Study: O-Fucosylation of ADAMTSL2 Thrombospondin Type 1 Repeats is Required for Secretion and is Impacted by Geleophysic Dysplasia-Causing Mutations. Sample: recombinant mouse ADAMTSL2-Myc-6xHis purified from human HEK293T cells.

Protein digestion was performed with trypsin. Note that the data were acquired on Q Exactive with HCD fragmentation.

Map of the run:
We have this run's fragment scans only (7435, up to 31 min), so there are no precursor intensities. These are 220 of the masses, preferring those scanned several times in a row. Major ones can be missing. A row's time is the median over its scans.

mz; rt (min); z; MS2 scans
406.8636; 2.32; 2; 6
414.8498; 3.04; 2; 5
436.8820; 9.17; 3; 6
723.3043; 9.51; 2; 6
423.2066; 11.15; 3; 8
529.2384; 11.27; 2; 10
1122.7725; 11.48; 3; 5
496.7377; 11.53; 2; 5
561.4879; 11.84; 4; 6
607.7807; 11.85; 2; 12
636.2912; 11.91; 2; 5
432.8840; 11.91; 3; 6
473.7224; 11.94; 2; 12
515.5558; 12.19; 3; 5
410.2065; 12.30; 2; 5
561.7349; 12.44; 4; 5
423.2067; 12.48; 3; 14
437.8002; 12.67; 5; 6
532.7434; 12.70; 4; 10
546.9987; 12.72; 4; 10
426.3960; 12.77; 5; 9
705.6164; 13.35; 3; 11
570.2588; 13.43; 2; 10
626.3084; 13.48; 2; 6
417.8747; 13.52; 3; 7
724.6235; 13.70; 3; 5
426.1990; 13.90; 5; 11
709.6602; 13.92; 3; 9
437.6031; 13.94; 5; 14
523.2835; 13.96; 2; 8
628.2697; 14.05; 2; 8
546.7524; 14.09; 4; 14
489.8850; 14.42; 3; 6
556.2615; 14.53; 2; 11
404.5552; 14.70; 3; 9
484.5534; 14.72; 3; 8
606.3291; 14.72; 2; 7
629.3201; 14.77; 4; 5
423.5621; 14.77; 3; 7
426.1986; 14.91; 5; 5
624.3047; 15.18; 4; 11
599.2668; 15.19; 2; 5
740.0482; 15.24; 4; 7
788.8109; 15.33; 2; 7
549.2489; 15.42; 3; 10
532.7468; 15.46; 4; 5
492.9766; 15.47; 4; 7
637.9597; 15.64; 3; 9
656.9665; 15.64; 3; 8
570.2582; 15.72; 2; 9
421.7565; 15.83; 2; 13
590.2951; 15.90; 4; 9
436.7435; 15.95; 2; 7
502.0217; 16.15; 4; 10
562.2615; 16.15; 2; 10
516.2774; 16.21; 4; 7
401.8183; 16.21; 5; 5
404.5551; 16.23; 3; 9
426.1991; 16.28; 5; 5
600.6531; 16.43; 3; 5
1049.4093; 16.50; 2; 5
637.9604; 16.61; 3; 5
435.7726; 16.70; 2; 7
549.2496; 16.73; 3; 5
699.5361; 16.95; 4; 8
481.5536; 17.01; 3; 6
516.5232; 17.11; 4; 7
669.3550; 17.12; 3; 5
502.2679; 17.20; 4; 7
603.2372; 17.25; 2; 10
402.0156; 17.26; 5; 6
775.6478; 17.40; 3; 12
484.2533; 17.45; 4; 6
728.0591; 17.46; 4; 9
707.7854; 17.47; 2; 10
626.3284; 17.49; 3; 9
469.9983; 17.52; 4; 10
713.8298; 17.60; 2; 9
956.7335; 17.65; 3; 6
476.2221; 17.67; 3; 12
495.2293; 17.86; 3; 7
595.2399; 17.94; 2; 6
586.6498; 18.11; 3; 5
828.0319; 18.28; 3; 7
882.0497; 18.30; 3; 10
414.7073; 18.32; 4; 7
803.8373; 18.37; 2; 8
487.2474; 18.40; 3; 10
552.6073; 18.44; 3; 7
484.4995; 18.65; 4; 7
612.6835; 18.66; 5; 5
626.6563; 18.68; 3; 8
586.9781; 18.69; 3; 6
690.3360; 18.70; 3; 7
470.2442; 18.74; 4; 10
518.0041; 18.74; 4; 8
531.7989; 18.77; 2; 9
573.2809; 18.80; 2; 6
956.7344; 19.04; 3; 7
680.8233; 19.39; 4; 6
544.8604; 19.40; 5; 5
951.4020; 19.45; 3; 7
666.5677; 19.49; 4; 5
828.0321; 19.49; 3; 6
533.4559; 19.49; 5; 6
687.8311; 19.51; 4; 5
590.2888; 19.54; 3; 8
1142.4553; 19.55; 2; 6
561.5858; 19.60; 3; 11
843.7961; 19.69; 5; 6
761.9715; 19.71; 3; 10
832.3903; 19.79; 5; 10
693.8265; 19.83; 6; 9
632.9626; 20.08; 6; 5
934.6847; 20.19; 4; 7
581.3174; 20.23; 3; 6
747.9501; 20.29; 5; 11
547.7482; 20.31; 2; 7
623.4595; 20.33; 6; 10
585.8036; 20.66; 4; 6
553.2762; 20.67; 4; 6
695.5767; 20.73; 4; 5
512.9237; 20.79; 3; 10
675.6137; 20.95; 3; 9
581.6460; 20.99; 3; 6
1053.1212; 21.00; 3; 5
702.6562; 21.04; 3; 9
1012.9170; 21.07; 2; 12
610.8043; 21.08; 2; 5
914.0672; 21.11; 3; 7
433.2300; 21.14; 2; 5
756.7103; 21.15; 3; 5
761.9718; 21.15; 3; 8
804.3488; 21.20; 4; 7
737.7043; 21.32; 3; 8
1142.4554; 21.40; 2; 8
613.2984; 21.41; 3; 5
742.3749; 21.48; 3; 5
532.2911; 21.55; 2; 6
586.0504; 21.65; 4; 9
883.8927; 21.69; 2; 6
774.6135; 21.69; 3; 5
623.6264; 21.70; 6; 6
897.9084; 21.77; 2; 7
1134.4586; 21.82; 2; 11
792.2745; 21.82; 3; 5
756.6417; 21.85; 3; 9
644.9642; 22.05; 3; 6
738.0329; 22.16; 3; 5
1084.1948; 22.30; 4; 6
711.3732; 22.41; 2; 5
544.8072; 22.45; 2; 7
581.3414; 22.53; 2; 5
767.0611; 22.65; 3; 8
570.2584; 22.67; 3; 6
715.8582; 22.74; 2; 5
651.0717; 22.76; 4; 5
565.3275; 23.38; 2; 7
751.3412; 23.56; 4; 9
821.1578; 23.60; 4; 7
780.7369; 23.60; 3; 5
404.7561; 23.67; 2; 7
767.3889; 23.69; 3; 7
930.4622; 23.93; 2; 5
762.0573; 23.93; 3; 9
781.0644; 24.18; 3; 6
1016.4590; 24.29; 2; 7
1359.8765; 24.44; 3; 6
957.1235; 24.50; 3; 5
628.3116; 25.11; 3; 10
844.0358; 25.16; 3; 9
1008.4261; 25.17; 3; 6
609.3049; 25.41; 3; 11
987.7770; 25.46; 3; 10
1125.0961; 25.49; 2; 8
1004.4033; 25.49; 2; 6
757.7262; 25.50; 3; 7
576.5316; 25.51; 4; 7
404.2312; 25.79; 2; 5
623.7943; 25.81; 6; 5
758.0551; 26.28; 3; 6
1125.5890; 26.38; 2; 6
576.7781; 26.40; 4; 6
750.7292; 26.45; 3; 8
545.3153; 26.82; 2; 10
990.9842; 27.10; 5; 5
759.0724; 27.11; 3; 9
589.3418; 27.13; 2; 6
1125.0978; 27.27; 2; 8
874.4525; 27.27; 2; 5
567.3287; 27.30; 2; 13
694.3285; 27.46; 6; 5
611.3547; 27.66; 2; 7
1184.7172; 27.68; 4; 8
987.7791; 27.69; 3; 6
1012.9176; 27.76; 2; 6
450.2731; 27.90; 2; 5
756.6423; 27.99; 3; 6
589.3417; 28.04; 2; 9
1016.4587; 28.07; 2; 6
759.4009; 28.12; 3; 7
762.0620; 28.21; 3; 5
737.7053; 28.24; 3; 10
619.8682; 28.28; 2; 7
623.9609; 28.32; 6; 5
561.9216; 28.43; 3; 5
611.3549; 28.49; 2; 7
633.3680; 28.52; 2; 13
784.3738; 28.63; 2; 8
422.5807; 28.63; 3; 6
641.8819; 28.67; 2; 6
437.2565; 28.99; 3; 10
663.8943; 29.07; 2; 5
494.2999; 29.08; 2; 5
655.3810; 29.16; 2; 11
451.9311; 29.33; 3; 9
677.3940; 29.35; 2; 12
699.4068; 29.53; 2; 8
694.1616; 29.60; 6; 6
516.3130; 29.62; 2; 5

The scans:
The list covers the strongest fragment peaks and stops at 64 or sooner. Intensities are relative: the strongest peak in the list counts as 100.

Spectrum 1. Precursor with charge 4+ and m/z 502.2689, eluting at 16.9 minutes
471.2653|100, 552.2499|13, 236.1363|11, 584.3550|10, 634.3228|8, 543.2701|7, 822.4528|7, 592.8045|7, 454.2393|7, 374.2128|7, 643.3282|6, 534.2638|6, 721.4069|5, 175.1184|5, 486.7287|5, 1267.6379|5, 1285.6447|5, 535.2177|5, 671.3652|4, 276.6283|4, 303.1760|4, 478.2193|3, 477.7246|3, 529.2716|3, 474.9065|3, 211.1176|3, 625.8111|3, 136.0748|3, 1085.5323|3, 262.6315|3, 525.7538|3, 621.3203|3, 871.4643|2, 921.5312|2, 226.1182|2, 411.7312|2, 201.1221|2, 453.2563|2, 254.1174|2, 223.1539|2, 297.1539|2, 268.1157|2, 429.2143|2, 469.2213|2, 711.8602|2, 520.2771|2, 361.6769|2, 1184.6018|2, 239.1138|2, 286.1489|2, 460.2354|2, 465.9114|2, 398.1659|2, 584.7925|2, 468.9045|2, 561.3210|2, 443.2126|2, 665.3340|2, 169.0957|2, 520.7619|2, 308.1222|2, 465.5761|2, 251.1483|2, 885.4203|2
What each peak is: y1+ +R (175.1184), y3+ +GA (303.1760), y4+ +A (374.2128), y5+ +P (471.2653), y5++ (236.1363), y6+ +I (584.3550), y7+ +H (721.4069), y8+ +T (822.4528), y8++ (411.7312), y9+ +V (921.5312), y11++ +SL (561.3210), y13++ +GY (671.3652), b5+ (552.2499), b5++ (276.6283), b6+ +L (665.3340), b7++ +G (361.6769), b8+ +Y (885.4203), b8++ (443.2126), b9++ +S (486.7287), b10+ +L (1085.5323), b10++ (543.2701), b11+ +V (1184.6018), b11++ (592.8045), b12+ +T (1285.6447), b12++ (643.3282), b13++ +H (711.8602), b13+++ (474.9065), y3-NH3+ (286.1489), y5-NH3+ (454.2393), b2-NH3+ (169.0957), b4-NH3+ (398.1659), b5-NH3++ (268.1157), b9-H2O++ (477.7246), b9-NH3++ (478.2193), b10-H2O++ (534.2638), b12-H2O+ (1267.6379), b12-H2O++ (634.3228), int(SL) (201.1221), int(TH-CO) (211.1176), int(HL-CO) (223.1539), int(PAG) (226.1182), int(TH) (239.1138), int(HL) (251.1483), int(PAGA) (297.1539), int(GYS) (308.1222), immonium Y (136.0748)
Top candidate: KGN(deam)NHLGYSLVTHIPAGAR (60%) / KGNN(deam)HLGYSLVTHIPAGAR (35%)
From: ADAMTS-like protein 2 (Adamtsl2, Q7TSK7)

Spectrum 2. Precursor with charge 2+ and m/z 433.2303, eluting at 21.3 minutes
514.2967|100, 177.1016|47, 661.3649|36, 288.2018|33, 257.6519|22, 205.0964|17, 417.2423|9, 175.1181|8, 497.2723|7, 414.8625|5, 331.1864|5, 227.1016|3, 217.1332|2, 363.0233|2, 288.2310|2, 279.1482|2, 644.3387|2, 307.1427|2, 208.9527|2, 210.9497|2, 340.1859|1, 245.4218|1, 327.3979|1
What each peak is: y1+ +R (175.1181), y4+ +ELP (514.2967), y4++ (257.6519), y5+ +F (661.3649), y5++ (331.1864), b2+ +FG (205.0964), y4-NH3+ (497.2723), y5-NH3+ (644.3387), a2+ (177.1016), int(ELP) (340.1859)
Top candidate: FGFELPR (75%)
From: Thioredoxin-interacting protein (Txnip, Q91X82), if the peptide is right

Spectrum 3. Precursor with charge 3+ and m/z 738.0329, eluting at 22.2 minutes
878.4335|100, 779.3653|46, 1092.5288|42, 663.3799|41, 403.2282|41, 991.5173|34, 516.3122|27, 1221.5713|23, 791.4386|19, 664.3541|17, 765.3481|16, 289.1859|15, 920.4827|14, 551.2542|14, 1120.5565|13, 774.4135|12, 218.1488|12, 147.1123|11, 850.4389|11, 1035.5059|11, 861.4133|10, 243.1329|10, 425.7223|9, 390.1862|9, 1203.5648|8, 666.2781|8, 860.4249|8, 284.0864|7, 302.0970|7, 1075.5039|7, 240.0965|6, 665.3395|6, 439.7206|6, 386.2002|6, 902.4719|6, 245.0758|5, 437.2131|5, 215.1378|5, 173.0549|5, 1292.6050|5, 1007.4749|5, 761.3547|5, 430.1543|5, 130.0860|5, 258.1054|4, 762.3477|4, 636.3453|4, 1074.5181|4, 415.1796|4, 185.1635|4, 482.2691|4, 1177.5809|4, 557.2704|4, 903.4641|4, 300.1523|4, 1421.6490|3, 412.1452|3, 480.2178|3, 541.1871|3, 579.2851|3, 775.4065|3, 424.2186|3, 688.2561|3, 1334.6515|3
What each peak is: y1+ +K (147.1123), y2+ +A (218.1488), y3+ +A (289.1859), y4+ +N (403.2282), y5+ +I (516.3122), y6+ +F (663.3799), y7+ +Q (791.4386), y8+ +E (920.4827), y9+ +N(deam) (1035.5059), y10+ +G (1092.5288), y11+ +E (1221.5713), y12+ +L (1334.6515), b3+ +LGE (300.1523), b4+ +H (437.2131), b5+ +N (551.2542), b7+ +ID (779.3653), b7++ (390.1862), b8+ +V (878.4335), b8++ (439.7206), b9+ +L (991.5173), b10+ +E (1120.5565), b11+ +G (1177.5809), b12+ +N(deam) (1292.6050), b13+ +E (1421.6490), y1-NH3+ (130.0860), y4-NH3+ (386.2002), y7-NH3+ (774.4135), y8-H2O+ (902.4719), y10-H2O+ (1074.5181), y10-NH3+ (1075.5039), y11-H2O+ (1203.5648), b7-H2O+ (761.3547), b8-H2O+ (860.4249), b8-NH3+ (861.4133), a8+ (850.4389), int(GN(deam)) (173.0549), int(LE-CO) (215.1378), int(EQ-H2O) (240.0965), int(LE) (243.1329), int(N(deam)E) (245.0758), int(EQ) (258.1054), int(EGN(deam)-H2O) (284.0864), int(EGN(deam)) (302.0970), int(LEGN(deam)) (415.1796), int(GN(deam)EQ) (430.1543), int(HNID) (480.2178)
Top candidate: LGEHNIDVLEGN(deam)EQFINAAK (98%)
From: Trypsin (P00761, Sus scrofa), a common contaminant

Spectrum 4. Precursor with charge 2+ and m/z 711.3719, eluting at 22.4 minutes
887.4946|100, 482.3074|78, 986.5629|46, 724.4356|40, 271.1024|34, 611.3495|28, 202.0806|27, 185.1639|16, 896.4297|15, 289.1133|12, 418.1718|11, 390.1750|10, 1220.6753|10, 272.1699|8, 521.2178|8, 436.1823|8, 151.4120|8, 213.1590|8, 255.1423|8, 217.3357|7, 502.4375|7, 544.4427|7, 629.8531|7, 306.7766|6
What each peak is: y2+ +PR (272.1699), y4+ +PL (482.3074), y5+ +E (611.3495), y6+ +L (724.4356), y7+ +Y (887.4946), y8+ +V (986.5629), y10+ +SF (1220.6753), b2+ +SN (202.0806), b3+ +S (289.1133), b4+ +F (436.1823), y2-NH3+ (255.1423), b3-H2O+ (271.1024), b4-H2O+ (418.1718)
Top candidate: SNSFVYLEPLPR (99%)
From: Alpha-2-macroglobulin (A2M, Q7SIH1, Bos taurus), a common contaminant

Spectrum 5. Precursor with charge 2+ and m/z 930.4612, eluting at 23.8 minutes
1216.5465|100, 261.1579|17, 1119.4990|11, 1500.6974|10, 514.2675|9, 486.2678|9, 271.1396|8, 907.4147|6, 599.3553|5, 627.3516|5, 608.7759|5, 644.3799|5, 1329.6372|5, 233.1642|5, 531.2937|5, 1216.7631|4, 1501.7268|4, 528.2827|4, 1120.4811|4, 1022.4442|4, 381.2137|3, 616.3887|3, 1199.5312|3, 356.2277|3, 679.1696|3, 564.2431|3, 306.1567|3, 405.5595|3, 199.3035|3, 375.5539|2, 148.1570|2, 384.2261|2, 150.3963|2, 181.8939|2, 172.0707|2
What each peak is: y2+ +MR (306.1567), y4+ +EE (564.2431), y7+ +ITE (907.4147), y8+ +D (1022.4442), y9+ +P (1119.4990), y10+ +P (1216.5465), y10++ (608.7759), y11+ +L (1329.6372), y13+ +GN (1500.6974), b2+ +LF (261.1579), b5+ +VGN (531.2937), b6+ +L (644.3799), y10-NH3+ (1199.5312), b5-NH3+ (514.2675), b6-NH3+ (627.3516), a2+ (233.1642), int(GN) (172.0707), int(VGN) (271.1396), int(VGNL) (384.2261)
Top candidate: LFVGNLPPDITEEEMR (99%)
From: Non-POU domain-containing octamer-binding protein (Nono, Q99K48)

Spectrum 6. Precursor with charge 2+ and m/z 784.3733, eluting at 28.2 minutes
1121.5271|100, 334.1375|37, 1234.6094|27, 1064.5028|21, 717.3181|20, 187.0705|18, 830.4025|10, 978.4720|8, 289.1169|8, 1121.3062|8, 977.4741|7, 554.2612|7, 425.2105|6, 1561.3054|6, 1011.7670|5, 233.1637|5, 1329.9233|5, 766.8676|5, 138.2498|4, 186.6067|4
What each peak is: y3+ +YSR (425.2105), y4+ +E (554.2612), y5+ +Y (717.3181), y6+ +L (830.4025), y7+ +F (977.4741), y8+ +S (1064.5028), y9+ +G (1121.5271), y10+ +L (1234.6094), b2+ +DA (187.0705), b3+ +F (334.1375), y7+ 13C (978.4720)
Top candidate: DAFLGSFLYEYSR (99%)
From: Albumin (ALB, P02769, Bos taurus), a common contaminant

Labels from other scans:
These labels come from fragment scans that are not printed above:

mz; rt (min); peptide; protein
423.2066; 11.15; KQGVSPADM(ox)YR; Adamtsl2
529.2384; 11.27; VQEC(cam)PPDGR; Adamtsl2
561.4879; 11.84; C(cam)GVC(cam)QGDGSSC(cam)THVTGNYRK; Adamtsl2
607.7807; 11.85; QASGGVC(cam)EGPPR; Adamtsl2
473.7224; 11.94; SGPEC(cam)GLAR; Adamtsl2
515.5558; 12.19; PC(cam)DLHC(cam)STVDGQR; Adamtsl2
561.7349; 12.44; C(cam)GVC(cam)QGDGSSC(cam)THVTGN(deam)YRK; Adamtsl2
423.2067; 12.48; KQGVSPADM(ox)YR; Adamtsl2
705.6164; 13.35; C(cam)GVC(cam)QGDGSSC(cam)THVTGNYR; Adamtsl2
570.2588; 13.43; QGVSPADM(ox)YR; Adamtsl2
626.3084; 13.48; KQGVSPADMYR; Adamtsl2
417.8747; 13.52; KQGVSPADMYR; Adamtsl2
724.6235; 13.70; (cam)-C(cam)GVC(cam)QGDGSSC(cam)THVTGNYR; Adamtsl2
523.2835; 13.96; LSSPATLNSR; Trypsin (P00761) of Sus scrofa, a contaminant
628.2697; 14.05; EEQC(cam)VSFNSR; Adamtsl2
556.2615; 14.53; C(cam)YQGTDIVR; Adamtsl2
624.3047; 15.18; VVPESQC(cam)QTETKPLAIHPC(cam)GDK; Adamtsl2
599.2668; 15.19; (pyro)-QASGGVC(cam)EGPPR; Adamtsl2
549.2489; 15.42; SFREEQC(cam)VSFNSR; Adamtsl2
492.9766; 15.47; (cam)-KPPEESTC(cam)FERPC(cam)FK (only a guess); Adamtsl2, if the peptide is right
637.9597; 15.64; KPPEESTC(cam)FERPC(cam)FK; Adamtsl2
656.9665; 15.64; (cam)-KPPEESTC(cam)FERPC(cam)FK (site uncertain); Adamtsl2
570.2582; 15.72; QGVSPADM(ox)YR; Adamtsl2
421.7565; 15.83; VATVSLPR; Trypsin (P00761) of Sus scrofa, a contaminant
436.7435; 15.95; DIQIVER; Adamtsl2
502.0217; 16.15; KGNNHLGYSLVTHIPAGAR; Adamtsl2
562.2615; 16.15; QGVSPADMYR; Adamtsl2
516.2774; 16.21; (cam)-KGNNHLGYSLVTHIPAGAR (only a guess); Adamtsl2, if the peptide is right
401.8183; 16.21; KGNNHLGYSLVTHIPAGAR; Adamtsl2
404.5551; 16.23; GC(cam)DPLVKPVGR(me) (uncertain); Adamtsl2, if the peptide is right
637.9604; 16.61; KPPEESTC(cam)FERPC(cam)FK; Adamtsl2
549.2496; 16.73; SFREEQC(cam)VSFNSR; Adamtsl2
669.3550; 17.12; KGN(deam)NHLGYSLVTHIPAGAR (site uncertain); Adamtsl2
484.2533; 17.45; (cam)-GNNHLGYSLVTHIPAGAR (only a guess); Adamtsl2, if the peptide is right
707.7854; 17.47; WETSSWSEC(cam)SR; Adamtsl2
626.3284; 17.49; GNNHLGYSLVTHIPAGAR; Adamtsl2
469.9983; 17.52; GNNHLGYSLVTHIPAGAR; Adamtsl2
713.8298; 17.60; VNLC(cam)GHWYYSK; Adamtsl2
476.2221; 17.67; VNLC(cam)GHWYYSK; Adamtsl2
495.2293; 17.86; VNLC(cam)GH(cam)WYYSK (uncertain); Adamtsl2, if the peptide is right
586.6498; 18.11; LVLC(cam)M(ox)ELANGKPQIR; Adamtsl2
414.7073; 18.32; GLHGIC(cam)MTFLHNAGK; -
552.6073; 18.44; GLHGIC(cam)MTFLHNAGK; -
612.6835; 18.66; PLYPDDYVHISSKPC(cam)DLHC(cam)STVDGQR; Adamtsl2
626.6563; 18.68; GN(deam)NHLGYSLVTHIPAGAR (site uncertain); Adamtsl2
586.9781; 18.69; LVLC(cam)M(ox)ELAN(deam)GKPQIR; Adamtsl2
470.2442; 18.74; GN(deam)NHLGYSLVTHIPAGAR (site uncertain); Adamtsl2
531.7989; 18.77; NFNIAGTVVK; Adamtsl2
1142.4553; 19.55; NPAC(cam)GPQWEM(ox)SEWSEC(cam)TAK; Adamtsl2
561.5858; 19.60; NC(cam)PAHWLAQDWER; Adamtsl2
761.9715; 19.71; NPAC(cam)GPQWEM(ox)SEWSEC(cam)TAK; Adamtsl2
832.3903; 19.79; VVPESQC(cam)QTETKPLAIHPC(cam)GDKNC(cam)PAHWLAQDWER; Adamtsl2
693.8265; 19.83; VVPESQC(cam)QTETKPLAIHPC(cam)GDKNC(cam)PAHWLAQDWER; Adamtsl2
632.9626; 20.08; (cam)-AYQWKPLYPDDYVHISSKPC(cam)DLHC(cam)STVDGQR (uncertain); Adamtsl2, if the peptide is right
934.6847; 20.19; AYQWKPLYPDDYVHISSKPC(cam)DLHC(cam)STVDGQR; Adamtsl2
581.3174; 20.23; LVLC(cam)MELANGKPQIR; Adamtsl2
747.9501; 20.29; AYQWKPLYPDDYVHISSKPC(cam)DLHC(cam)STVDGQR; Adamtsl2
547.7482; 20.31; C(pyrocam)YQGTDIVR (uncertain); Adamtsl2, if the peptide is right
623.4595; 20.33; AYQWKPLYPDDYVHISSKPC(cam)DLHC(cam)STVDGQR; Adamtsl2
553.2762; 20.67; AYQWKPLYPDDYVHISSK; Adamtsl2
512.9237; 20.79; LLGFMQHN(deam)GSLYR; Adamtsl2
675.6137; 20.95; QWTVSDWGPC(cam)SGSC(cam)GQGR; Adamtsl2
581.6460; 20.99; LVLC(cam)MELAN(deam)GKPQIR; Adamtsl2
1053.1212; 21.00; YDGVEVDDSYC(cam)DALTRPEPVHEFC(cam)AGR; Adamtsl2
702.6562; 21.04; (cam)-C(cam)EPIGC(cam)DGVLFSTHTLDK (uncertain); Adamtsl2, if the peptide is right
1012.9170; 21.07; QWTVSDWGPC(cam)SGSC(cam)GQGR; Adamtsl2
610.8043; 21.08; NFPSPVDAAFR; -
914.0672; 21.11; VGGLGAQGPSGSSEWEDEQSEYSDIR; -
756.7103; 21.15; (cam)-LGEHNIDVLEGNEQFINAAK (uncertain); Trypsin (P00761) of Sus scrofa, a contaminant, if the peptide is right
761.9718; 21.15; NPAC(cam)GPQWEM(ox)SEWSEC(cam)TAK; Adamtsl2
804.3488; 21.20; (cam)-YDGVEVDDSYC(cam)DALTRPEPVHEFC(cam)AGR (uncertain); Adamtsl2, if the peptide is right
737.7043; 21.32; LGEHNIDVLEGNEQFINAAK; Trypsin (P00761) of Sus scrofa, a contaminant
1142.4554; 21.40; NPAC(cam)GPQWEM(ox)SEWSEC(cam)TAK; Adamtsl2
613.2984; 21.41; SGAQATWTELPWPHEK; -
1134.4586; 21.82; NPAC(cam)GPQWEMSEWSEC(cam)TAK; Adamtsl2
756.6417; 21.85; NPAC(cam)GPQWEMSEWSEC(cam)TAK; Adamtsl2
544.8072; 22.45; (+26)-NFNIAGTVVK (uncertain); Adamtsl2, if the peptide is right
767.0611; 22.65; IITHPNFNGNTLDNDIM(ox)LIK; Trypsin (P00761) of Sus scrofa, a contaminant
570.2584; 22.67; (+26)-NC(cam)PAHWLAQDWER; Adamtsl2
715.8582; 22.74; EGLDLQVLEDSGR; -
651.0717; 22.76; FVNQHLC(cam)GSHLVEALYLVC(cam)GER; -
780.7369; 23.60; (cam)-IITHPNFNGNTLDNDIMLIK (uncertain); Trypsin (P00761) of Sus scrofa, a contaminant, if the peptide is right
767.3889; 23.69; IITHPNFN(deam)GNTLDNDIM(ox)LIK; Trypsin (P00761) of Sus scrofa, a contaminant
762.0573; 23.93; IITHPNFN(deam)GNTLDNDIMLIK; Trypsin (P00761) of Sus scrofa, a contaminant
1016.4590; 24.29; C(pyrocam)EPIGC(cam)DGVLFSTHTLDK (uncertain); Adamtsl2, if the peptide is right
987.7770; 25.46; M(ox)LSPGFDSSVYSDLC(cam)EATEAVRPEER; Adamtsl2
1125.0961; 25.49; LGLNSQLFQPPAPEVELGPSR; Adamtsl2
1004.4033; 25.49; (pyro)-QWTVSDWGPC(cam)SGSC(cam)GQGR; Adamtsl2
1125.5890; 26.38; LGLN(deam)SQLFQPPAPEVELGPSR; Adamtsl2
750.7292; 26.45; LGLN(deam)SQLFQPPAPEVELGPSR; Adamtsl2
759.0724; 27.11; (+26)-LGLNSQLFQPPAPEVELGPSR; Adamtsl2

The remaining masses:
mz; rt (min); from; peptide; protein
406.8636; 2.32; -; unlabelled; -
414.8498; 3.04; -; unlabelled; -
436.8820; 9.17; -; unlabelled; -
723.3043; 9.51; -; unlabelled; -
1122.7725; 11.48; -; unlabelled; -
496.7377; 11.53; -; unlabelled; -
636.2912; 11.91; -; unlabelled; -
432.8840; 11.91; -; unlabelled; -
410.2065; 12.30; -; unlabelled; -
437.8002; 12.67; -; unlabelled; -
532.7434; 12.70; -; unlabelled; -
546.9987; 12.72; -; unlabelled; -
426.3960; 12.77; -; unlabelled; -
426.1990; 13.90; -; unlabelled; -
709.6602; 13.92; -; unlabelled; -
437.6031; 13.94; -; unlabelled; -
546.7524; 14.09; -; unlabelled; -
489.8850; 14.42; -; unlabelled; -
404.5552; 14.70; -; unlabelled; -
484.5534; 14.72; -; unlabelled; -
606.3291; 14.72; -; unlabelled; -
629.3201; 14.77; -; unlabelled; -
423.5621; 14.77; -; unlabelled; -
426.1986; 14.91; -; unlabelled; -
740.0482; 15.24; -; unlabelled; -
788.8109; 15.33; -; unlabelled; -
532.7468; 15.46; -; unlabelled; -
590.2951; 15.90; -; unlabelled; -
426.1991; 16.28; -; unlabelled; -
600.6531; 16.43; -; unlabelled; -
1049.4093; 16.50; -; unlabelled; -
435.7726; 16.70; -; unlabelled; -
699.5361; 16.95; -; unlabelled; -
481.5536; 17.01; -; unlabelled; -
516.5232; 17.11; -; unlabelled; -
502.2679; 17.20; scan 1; KGN(deam)NHLGYSLVTHIPAGAR (site uncertain); Adamtsl2
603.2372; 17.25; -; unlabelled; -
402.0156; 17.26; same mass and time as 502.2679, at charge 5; KGN(deam)NHLGYSLVTHIPAGAR (site uncertain); Adamtsl2
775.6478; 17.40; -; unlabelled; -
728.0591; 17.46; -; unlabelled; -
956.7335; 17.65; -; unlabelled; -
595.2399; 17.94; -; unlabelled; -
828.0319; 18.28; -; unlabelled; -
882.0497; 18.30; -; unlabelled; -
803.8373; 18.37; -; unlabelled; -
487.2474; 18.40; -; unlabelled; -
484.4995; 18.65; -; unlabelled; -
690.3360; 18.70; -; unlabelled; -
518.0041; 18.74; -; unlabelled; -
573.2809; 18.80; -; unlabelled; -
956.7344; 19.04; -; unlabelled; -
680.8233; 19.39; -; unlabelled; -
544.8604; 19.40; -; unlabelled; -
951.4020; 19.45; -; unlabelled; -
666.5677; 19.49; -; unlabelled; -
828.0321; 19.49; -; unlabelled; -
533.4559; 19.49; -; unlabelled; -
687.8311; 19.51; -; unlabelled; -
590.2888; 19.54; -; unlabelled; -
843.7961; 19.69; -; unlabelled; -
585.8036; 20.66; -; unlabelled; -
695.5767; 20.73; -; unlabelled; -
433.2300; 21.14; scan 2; FGFELPR (uncertain); Txnip, if the peptide is right
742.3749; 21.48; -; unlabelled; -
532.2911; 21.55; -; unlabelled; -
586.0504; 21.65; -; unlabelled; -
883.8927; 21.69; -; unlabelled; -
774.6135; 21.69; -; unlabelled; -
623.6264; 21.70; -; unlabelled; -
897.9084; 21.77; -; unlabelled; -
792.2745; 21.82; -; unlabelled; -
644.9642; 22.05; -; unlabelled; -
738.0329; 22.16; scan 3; LGEHNIDVLEGN(deam)EQFINAAK; Trypsin (P00761) of Sus scrofa, a contaminant
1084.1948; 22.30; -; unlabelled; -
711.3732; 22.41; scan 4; SNSFVYLEPLPR; A2M of Bos taurus, a contaminant
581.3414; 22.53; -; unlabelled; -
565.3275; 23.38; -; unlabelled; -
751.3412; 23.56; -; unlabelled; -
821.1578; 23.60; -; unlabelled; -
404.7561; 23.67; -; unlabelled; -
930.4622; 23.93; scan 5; LFVGNLPPDITEEEMR; Nono
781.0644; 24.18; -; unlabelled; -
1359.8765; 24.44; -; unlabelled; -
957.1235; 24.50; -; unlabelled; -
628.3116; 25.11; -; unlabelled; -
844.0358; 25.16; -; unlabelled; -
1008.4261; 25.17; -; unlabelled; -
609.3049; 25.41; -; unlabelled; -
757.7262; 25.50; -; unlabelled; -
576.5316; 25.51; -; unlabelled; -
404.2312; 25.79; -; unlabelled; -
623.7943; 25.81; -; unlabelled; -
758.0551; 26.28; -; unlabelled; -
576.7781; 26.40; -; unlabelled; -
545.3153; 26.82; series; probably an ethoxylated polymer, in a series 44.026 Da apart in neutral mass; -
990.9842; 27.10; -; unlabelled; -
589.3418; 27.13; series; probably an ethoxylated polymer, in a series 44.026 Da apart in neutral mass; -
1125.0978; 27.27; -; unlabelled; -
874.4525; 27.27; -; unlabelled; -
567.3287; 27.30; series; probably an ethoxylated polymer, in a series 44.026 Da apart in neutral mass; -
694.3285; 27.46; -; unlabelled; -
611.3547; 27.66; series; probably an ethoxylated polymer, in a series 44.026 Da apart in neutral mass; -
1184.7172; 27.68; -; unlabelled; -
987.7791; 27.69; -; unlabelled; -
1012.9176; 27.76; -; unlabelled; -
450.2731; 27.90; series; probably an ethoxylated polymer, in a series 44.026 Da apart in neutral mass; -
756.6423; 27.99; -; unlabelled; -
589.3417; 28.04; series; probably an ethoxylated polymer, in a series 44.026 Da apart in neutral mass; -
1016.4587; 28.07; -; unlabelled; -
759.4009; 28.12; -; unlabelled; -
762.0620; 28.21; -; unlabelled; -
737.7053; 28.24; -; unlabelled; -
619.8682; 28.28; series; probably an ethoxylated polymer, in a series 44.026 Da apart in neutral mass; -
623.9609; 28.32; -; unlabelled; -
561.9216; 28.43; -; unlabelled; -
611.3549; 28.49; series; probably an ethoxylated polymer, in a series 44.026 Da apart in neutral mass; -
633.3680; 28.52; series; probably an ethoxylated polymer, in a series 44.026 Da apart in neutral mass; -
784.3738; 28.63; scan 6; DAFLGSFLYEYSR; ALB of Bos taurus, a contaminant
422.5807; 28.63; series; probably an ethoxylated polymer, in a series 44.026 Da apart in neutral mass; -
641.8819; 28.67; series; probably an ethoxylated polymer, in a series 44.026 Da apart in neutral mass; -
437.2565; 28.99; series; probably an ethoxylated polymer, in a series 44.026 Da apart in neutral mass; -
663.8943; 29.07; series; probably an ethoxylated polymer, in a series 44.026 Da apart in neutral mass; -
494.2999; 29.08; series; probably an ethoxylated polymer, in a series 44.026 Da apart in neutral mass; -
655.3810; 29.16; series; probably an ethoxylated polymer, in a series 44.026 Da apart in neutral mass; -
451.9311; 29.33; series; probably an ethoxylated polymer, in a series 44.026 Da apart in neutral mass; -
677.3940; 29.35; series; probably an ethoxylated polymer, in a series 44.026 Da apart in neutral mass; -
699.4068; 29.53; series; probably an ethoxylated polymer, in a series 44.026 Da apart in neutral mass; -
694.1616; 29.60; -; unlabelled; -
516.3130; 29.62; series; probably an ethoxylated polymer, in a series 44.026 Da apart in neutral mass; -

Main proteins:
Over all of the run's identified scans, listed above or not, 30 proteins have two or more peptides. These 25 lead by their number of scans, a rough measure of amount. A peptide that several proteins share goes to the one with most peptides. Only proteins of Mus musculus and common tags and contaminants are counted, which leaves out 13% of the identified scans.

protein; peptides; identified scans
ADAMTS-like protein 2 (Adamtsl2, Q7TSK7); 80; 852
Trypsin (P00761, Sus scrofa), a common contaminant; 7; 95
Alpha-2-macroglobulin (A2M, Q7SIH1, Bos taurus), a common contaminant; 18; 27
Albumin (ALB, P02769, Bos taurus), a common contaminant; 15; 26
Tubulin alpha-1B chain (Tuba1b, P05213) (or a close relative); 10; 21
Heterogeneous nuclear ribonucleoprotein L (Hnrnpl, Q8R081); 8; 16
Tubulin beta-5 chain (Tubb5, P99024); 9; 15
Splicing factor, proline- and glutamine-rich (Sfpq, Q8VIJ6); 10; 14
Non-POU domain-containing octamer-binding protein (Nono, Q99K48); 5; 12
Actin, cytoplasmic 1 (Actb, P60710) (or a close relative); 6; 10
Hemoglobin subunit beta (HBB, P02070, Bos taurus), a common contaminant; 2; 7
ATP-dependent RNA helicase DHX15 (Dhx15, O35286); 5; 6
Splicing factor 3B subunit 3 (Sf3b3, Q921M3); 5; 6
Calsyntenin-3 (Clstn3, Q99JH7); 4; 6
Splicing factor 3A subunit 3 (Sf3a3, Q9D554); 3; 6
Insulin-1 (Ins1, P01325); 3; 5
Pyruvate kinase PKM (Pkm, P52480); 4; 4
Heat shock 70 kDa protein 1A (Hspa1a, Q61696) (or a close relative); 3; 4
S-methyl-5'-thioadenosine phosphorylase (Mtap, Q9CQ65); 2; 4
Elongation factor 2 (Eef2, P58252); 3; 3
Splicing factor 3B subunit 1 (Sf3b1, Q99NB9); 3; 3
Complement C3 (C3, Q2UVX4, Bos taurus), a common contaminant; 3; 3
GTP-binding nuclear protein Ran (Ran, P62827); 2; 3
Splicing factor 3B subunit 2 (Sf3b2, Q3UJB0); 2; 3
Splicing factor 1 (Sf1, Q64213); 2; 2